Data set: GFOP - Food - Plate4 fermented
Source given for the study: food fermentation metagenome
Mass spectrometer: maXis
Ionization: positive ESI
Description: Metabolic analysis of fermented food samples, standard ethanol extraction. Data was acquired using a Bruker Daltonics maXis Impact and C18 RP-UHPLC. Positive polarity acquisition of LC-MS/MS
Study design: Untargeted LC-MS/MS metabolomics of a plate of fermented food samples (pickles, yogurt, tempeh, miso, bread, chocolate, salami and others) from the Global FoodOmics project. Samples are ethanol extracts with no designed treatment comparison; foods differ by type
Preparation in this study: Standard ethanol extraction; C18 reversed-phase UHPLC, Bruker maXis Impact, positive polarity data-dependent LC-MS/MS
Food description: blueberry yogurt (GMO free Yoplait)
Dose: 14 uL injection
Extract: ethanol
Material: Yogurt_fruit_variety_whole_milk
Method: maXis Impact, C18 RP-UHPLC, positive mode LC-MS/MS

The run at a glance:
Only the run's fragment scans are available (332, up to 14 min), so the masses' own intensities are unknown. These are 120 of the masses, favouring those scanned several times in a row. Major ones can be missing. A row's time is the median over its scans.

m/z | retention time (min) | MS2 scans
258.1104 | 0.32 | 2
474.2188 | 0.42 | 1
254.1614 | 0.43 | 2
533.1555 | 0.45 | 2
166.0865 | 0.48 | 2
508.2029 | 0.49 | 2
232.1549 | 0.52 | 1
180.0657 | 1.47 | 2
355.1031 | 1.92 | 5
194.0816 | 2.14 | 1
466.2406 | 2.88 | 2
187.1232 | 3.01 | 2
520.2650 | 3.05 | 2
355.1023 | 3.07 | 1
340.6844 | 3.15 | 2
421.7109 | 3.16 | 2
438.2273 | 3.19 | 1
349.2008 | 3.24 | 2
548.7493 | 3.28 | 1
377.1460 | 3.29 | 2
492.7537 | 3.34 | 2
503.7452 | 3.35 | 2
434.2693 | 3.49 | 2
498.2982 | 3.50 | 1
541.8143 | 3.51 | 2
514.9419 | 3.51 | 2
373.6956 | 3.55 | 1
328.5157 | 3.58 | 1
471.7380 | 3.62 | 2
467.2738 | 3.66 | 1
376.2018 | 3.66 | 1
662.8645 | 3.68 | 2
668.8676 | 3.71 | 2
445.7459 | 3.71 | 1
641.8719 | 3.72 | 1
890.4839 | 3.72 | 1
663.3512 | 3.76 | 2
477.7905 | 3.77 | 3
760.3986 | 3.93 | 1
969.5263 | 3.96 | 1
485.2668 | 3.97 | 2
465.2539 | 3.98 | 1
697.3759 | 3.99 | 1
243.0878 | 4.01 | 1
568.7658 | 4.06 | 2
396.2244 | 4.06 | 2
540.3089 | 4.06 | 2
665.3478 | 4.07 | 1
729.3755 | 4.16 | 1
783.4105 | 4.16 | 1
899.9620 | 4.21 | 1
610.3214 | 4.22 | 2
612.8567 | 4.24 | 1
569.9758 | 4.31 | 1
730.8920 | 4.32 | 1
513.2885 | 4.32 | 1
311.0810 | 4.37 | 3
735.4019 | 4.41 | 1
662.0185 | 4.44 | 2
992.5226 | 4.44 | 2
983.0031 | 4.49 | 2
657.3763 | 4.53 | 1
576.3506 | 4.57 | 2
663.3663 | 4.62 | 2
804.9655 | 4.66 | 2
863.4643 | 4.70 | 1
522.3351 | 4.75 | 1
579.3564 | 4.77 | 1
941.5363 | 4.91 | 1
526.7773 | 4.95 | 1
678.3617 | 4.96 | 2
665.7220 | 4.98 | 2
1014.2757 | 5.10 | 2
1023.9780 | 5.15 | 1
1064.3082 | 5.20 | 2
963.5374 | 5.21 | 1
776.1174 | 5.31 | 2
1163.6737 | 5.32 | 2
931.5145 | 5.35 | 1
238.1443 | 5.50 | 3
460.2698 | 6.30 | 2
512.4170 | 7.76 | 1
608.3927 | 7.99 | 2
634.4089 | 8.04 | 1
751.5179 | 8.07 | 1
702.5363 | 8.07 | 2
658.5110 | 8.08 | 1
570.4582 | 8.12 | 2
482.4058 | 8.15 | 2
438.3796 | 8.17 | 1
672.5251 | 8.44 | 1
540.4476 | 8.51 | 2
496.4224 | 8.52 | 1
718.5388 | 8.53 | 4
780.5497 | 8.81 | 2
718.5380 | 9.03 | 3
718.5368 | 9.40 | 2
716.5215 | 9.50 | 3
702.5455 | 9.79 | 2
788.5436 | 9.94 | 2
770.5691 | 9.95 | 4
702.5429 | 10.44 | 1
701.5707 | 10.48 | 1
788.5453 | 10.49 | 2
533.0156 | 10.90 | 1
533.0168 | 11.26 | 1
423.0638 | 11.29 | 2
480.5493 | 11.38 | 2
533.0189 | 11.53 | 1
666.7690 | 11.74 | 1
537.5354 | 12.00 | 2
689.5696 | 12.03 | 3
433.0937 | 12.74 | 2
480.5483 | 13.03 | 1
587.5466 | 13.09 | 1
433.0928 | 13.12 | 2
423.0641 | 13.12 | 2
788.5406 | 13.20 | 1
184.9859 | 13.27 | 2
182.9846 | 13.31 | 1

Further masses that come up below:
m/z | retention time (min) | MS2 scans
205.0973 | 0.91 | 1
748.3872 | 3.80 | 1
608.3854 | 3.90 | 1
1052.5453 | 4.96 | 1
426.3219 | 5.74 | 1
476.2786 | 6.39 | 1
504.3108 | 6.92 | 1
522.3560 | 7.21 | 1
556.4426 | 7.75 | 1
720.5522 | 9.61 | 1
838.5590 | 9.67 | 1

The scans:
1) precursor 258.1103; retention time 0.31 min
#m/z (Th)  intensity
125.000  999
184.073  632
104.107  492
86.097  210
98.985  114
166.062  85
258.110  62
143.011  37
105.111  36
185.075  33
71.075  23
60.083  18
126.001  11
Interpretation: [M+H]+, C8H20NO6P, C[N+](C)(C)CCOP(=O)([O-])OCC(O)CO, Glycero-3-phosphocholine [level 2]

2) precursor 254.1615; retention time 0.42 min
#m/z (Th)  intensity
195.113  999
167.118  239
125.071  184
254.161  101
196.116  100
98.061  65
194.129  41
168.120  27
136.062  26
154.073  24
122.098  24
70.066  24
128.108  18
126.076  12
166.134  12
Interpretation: Tentatively Verpacamide A, NC(N)=NCCCC1NC(=O)C2CCCN2C1=O or a related isomer (C11H19N5O2, [M+H]+). Confidence 0.68.

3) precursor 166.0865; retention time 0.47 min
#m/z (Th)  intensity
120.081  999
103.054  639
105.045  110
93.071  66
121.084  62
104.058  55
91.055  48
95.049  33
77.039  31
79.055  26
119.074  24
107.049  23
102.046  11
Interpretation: [M+H]+ of Phenylalanine (C9H11NO2); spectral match. NC(Cc1ccccc1)C(=O)O

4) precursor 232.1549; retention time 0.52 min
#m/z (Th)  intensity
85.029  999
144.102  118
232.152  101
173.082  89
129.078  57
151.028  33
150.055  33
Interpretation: Level 3: CAR 4:0 | C11H21NO4 | [M+H]+.

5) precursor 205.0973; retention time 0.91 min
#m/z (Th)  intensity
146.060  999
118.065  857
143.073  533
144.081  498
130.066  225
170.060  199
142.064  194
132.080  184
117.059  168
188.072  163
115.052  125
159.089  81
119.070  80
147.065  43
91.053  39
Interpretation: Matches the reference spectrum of Tryptophan. Formula C11H12N2O2, ion [M+H]+, structure NC(Cc1c[nH]c2ccccc12)C(=O)O.

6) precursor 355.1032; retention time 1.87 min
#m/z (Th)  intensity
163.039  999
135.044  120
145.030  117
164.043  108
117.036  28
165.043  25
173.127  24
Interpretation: C16H18O9, seen as [M+H]+. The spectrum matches Chlorogenic Acid, O=C(C=Cc1ccc(O)c(O)c1)OC1CC(O)(C(=O)O)CC(O)C1O (MSI level 2). Ambiguous: Cryptochlorogenic acid (O=C(C=Cc1ccc(O)c(O)c1)OC1C(O)CC(O)(C(=O)O)CC1O) fits too.

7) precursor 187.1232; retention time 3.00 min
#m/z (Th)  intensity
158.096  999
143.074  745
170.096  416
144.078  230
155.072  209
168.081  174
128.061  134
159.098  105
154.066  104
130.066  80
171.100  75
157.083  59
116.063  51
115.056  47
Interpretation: Tentatively Tetrahydroharman, CC1NCCc2c1[nH]c1ccccc21 (C12H14N2, [M+H]+). Confidence 0.63.
Possible structures for C12H14N2 [M+H]+ (probability): Tetrahydroharman, CC1NCCc2c1[nH]c1ccccc21 (0.63); 1-methyl-2,3,4,5-tetrahydro-1H-pyrido[4,3-b]indole, CC1NCCc2[nH]c3ccccc3c21 (0.06); not listed (0.31)

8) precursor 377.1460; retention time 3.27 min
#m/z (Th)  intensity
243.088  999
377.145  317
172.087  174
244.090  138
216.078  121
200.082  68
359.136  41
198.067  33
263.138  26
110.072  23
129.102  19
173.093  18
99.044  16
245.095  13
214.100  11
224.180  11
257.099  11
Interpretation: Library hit: Riboflavin; C17H20N4O6; [M+H]+; Cc1cc2c(cc1C)nc1c(=O)[nH]c(=O)nc-1n2CC(O)C(O)C(O)CO.

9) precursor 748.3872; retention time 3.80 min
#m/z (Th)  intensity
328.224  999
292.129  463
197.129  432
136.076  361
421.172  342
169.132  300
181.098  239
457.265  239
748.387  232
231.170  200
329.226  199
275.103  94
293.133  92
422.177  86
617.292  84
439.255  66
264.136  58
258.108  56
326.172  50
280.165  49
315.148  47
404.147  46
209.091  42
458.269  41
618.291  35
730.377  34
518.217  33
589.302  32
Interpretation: Tentatively CC(C)CC(NC(=O)C(NC(=O)C1CCCN1C(=O)C(CCC(=O)O)NC(=O)C(CCC(N)=O)NC(=O)C(N)Cc1ccc(O)cc1)C(C)C)C(=O)O or a related isomer (C35H53N7O11, [M+H]+). Confidence 0.52. Likely class: Carboxylic acids and derivatives.

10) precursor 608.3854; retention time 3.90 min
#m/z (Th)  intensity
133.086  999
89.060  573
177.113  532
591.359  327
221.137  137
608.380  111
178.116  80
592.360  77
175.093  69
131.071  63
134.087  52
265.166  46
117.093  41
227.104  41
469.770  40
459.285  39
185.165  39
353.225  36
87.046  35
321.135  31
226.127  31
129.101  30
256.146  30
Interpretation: Tentative: HO-PEG13-OH (C26H54O14, [M+NH4]+), OCCOCCOCCOCCOCCOCCOCCOCCOCCOCCOCCOCCOCCO, or a close isomer.

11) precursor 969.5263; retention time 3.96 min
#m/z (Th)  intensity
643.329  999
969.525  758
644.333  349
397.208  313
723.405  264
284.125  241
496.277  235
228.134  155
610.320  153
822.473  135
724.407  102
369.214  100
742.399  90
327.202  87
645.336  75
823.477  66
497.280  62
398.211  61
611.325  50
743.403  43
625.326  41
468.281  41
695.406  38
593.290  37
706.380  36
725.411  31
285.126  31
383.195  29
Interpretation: Tentatively CCC(C)C(NC(=O)C(CCC(=O)O)NC(=O)CNC(=O)C1CCCN1C(=O)C(NC(=O)C(CC(N)=O)NC(=O)C(N)CC(C)C)C(C)C)C(=O)NC(C(=O)NC(CCC(=O)O)C(=O)O)C(C)C or a related isomer (C43H72N10O15, [M+H]+). Confidence 0.51.

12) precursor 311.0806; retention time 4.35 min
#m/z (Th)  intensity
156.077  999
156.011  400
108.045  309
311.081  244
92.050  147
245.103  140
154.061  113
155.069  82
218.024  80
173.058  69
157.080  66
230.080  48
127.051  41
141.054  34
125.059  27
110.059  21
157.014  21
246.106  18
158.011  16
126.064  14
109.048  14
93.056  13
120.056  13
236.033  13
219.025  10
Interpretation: [M+H]+ of C12H14N4O4S, probably Sulfadimethoxine, COc1cc(NS(=O)(=O)c2ccc(N)cc2)nc(OC)n1. Confidence 0.79.
Possible structures for C12H14N4O4S [M+H]+ (probability): Sulfadimethoxine, COc1cc(NS(=O)(=O)c2ccc(N)cc2)nc(OC)n1 (0.79); sulphamoprine, COc1cc(OC)nc(NS(=O)(=O)c2ccc(N)cc2)n1 (0.09); Sulfadoxine, COc1ncnc(NS(=O)(=O)c2ccc(N)cc2)c1OC (0.05); not listed (0.07)

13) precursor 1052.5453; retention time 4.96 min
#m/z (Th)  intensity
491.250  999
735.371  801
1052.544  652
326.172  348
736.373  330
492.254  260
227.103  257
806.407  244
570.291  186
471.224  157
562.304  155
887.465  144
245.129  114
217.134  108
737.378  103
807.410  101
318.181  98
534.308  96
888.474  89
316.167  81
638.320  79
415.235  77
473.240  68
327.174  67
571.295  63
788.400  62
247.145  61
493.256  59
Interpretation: Tentatively CC(NC(=O)C(NC(=O)C(N)Cc1ccccc1)C(C)C)C(=O)N1CCCC1C(=O)NC(Cc1ccccc1)C(=O)N1CCCC1C(=O)NC(CCC(=O)O)C(=O)NC(C(=O)NC(Cc1ccccc1)C(=O)O)C(C)C or a related isomer (C55H73N9O12, [M+H]+). Confidence 0.67.

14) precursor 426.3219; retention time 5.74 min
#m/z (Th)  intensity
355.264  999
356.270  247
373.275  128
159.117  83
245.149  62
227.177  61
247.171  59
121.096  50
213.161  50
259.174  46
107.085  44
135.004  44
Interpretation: [M+NH4]+ of C24H40O5: cholic acid, CC(CCC(=O)O)C1CCC2C3C(O)CC4CC(O)CCC4(C)C3CC(O)C12C, or an isomer much like it. This scan alone may not settle the call. Confidence 0.93.
Possible structures for C24H40O5 [M+NH4]+ (probability): cholic acid, CC(CCC(=O)O)C1CCC2C3C(O)CC4CC(O)CCC4(C)C3CC(O)C12C (0.41); Muricholic acid, CC(CCC(=O)O)C1CCC2C3C(O)C(O)C4CC(O)CCC4(C)C3CCC12C (0.09); CC(CCC(=O)O)C1C(O)CC2C3C(O)CC4CCCCC4(C)C3CC(O)C21C (0.06); CC(CCC(=O)O)C1CC(O)C2C3CCC4CC(O)CCC4(C)C3C(O)CC12C (0.04); 1,3,12-Trihydroxycholan-24-oic acid, CC(CCC(=O)O)C1CCC2C3CCC4CC(O)CC(O)C4(C)C3CC(O)C12C (0.04); not listed (0.36)

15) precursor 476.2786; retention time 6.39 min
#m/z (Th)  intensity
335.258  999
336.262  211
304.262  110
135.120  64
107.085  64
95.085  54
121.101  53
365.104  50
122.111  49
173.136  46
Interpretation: Lipid: LPE 18:3 (C23H42NO7P, [M+H]+).

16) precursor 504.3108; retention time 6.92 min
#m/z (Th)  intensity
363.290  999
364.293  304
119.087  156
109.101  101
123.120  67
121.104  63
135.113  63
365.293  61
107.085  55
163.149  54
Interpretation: Lipid: LPE 20:3 (C25H46NO7P, [M+H]+).

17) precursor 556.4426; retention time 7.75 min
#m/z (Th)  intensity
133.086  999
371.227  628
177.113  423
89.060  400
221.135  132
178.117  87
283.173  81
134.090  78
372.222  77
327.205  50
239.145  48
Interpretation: [M+NH4]+ of C28H58O9; probably Octaethylene glycol monododecyl ether, CCCCCCCCCCCCOCCOCCOCCOCCOCCOCCOCCOCCO or a near isomer. Confidence 0.74.

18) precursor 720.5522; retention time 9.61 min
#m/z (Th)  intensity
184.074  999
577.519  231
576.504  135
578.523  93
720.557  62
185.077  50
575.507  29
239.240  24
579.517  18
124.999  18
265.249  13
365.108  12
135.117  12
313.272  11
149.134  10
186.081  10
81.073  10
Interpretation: PC 31:0, C39H78NO8P, [M+H]+; phosphatidylcholine by its class-specific fragments. Sum composition; the individual chains are not resolved.

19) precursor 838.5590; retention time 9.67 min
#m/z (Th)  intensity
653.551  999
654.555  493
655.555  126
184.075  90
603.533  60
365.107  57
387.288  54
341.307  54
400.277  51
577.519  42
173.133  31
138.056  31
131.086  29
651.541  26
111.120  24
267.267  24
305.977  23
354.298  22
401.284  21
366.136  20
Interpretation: phosphatidylserine; PS 40:5; C46H80NO10P; [M+H]+.

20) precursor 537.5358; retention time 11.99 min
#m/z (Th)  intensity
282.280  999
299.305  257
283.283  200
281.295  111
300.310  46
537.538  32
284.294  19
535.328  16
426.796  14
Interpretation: Tentatively N-[2-(hexadecanoylamino)ethyl]hexadecanamide, CCCCCCCCCCCCCCCC(=O)NCCNC(=O)CCCCCCCCCCCCCCC or a related isomer (C34H68N2O2, [M+H]+). Confidence 0.68. Likely class: Fatty Acyls.

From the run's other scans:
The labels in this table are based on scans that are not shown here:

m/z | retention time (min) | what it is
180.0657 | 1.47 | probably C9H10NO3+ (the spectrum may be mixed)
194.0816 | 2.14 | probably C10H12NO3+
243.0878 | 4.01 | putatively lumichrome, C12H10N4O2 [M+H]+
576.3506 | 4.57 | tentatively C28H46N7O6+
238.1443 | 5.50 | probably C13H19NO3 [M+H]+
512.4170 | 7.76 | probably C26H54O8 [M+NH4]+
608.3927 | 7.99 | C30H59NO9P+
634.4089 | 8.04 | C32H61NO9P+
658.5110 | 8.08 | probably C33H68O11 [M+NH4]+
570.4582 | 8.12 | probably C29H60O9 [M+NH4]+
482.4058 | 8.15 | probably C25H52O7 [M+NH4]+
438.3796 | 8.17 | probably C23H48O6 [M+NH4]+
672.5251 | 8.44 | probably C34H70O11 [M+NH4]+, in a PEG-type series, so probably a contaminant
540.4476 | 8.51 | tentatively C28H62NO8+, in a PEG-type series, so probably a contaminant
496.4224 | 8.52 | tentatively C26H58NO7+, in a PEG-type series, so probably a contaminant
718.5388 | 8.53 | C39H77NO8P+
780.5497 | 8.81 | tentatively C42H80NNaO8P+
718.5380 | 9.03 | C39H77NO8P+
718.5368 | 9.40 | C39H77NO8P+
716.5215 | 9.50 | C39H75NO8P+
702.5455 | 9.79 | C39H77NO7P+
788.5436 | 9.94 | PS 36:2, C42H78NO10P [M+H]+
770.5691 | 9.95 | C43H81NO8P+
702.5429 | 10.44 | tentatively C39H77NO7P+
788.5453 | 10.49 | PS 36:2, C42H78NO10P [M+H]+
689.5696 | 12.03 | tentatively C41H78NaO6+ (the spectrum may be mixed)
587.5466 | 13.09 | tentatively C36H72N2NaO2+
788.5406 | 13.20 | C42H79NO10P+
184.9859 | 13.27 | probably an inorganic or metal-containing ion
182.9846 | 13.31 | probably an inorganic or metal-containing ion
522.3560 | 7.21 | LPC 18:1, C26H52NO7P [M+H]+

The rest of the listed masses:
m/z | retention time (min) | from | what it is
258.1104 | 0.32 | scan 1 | putatively Glycero-3-phosphocholine, C8H20NO6P [M+H]+
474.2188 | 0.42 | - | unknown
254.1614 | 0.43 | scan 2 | tentatively Verpacamide A or an isomer, C11H19N5O2 [M+H]+
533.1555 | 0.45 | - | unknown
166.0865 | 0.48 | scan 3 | putatively Phenylalanine, C9H11NO2 [M+H]+
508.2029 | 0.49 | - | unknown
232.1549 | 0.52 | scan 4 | CAR 4:0, C11H21NO4 [M+H]+
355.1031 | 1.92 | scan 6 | putatively Chlorogenic Acid or an isomer, C16H18O9 [M+H]+
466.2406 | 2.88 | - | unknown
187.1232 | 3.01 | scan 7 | tentatively Tetrahydroharman, C12H14N2 [M+H]+
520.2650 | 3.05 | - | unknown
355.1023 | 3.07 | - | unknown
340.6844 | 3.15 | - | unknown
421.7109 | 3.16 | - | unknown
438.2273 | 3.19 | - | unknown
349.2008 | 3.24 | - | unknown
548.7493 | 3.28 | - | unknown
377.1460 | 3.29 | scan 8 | putatively Riboflavin, C17H20N4O6 [M+H]+
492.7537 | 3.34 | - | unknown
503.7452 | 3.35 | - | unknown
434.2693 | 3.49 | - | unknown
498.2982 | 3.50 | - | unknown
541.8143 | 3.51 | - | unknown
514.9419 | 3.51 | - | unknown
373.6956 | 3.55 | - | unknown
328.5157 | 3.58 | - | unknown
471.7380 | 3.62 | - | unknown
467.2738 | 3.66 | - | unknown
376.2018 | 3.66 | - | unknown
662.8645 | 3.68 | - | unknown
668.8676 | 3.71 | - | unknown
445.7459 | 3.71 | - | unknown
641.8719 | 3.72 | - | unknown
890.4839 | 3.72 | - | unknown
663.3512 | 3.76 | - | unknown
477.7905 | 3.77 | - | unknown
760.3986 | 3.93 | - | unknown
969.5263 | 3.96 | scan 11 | tentatively CCC(C)C(NC(=O)C(CCC(=O)O)NC(=O)CNC(=O)C1CCCN1C(=O)C(NC(=O)C(CC(N)=O)NC(=O)C(N)CC(C)C)C(C)C)C(=O)NC(C(=O)NC(CCC(=O)O)C(=O)O)C(C)C or an isomer, C43H72N10O15 [M+H]+
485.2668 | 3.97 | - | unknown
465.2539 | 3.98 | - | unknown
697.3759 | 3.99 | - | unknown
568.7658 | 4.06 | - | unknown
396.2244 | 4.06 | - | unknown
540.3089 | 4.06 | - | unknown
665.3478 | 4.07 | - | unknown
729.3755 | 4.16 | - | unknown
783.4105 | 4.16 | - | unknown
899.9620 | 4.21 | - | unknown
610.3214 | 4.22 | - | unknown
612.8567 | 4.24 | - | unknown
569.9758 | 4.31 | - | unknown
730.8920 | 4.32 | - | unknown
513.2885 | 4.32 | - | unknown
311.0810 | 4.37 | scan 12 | likely Sulfadimethoxine, C12H14N4O4S [M+H]+, often an added standard
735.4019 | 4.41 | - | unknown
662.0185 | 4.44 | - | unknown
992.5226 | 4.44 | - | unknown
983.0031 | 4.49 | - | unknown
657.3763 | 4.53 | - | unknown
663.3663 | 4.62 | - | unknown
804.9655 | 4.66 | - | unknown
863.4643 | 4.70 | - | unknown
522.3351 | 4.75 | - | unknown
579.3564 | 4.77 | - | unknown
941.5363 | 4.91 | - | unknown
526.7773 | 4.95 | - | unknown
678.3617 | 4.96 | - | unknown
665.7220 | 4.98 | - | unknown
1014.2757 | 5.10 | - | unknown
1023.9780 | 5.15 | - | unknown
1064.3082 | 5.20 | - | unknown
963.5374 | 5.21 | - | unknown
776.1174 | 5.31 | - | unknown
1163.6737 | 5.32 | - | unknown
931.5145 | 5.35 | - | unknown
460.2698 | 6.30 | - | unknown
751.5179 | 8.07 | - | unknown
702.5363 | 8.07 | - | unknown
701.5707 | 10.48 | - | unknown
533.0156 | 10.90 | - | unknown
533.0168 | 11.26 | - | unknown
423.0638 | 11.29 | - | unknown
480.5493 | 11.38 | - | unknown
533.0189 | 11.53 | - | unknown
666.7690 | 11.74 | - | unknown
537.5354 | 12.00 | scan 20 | tentatively N-[2-(hexadecanoylamino)ethyl]hexadecanamide or an isomer, C34H68N2O2 [M+H]+, usually a lab contaminant
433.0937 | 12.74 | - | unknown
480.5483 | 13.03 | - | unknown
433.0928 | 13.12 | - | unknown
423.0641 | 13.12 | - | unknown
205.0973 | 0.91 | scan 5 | putatively Tryptophan, C11H12N2O2 [M+H]+
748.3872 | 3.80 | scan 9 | tentatively CC(C)CC(NC(=O)C(NC(=O)C1CCCN1C(=O)C(CCC(=O)O)NC(=O)C(CCC(N)=O)NC(=O)C(N)Cc1ccc(O)cc1)C(C)C)C(=O)O or an isomer, C35H53N7O11 [M+H]+
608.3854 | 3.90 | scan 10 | tentatively HO-PEG13-OH or an isomer, C26H54O14 [M+NH4]+, usually a lab contaminant
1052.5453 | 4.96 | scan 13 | tentatively CC(NC(=O)C(NC(=O)C(N)Cc1ccccc1)C(C)C)C(=O)N1CCCC1C(=O)NC(Cc1ccccc1)C(=O)N1CCCC1C(=O)NC(CCC(=O)O)C(=O)NC(C(=O)NC(Cc1ccccc1)C(=O)O)C(C)C or an isomer, C55H73N9O12 [M+H]+
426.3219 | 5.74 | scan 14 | likely cholic acid or an isomer, C24H40O5 [M+NH4]+
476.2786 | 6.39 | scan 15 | LPE 18:3, C23H42NO7P [M+H]+
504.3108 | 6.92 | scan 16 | LPE 20:3, C25H46NO7P [M+H]+
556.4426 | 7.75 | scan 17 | likely Octaethylene glycol monododecyl ether or an isomer, C28H58O9 [M+NH4]+, usually a lab contaminant
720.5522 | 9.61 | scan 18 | PC 31:0, C39H78NO8P [M+H]+
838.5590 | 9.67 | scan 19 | PS 40:5, C46H80NO10P [M+H]+

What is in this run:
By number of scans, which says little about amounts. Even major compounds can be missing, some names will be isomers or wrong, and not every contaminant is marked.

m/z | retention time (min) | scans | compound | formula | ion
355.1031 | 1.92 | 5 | putatively Chlorogenic Acid or an isomer | C16H18O9 | [M+H]+
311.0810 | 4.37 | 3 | likely Sulfadimethoxine, often an added standard | C12H14N4O4S | [M+H]+
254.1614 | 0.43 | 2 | tentatively Verpacamide A or an isomer | C11H19N5O2 | [M+H]+
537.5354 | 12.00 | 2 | tentatively N-[2-(hexadecanoylamino)ethyl]hexadecanamide or an isomer, usually a lab contaminant | C34H68N2O2 | [M+H]+
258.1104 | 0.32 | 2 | putatively Glycero-3-phosphocholine | C8H20NO6P | [M+H]+
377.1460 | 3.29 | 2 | putatively Riboflavin | C17H20N4O6 | [M+H]+
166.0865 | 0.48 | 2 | putatively Phenylalanine | C9H11NO2 | [M+H]+
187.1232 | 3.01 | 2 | tentatively Tetrahydroharman | C12H14N2 | [M+H]+
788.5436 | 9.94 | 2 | PS 36:2 | C42H78NO10P | [M+H]+
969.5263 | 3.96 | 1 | tentatively CCC(C)C(NC(=O)C(CCC(=O)O)NC(=O)CNC(=O)C1CCCN1C(=O)C(NC(=O)C(CC(N)=O)NC(=O)C(N)CC(C)C)C(C)C)C(=O)NC(C(=O)NC(CCC(=O)O)C(=O)O)C(C)C or an isomer | C43H72N10O15 | [M+H]+
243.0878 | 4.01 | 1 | putatively lumichrome | C12H10N4O2 | [M+H]+
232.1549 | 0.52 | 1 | CAR 4:0 | C11H21NO4 | [M+H]+
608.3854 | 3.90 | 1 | tentatively HO-PEG13-OH or an isomer, usually a lab contaminant | C26H54O14 | [M+NH4]+
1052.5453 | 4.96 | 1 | tentatively CC(NC(=O)C(NC(=O)C(N)Cc1ccccc1)C(C)C)C(=O)N1CCCC1C(=O)NC(Cc1ccccc1)C(=O)N1CCCC1C(=O)NC(CCC(=O)O)C(=O)NC(C(=O)NC(Cc1ccccc1)C(=O)O)C(C)C or an isomer | C55H73N9O12 | [M+H]+
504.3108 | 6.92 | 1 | LPE 20:3 | C25H46NO7P | [M+H]+
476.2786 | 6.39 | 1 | LPE 18:3 | C23H42NO7P | [M+H]+
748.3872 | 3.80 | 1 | tentatively CC(C)CC(NC(=O)C(NC(=O)C1CCCN1C(=O)C(CCC(=O)O)NC(=O)C(CCC(N)=O)NC(=O)C(N)Cc1ccc(O)cc1)C(C)C)C(=O)O or an isomer | C35H53N7O11 | [M+H]+
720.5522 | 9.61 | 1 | PC 31:0 | C39H78NO8P | [M+H]+
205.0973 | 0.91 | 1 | putatively Tryptophan | C11H12N2O2 | [M+H]+
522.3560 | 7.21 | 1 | LPC 18:1 | C26H52NO7P | [M+H]+
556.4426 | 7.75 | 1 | likely Octaethylene glycol monododecyl ether or an isomer, usually a lab contaminant | C28H58O9 | [M+NH4]+
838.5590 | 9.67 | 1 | PS 40:5 | C46H80NO10P | [M+H]+
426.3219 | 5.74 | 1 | likely cholic acid or an isomer | C24H40O5 | [M+NH4]+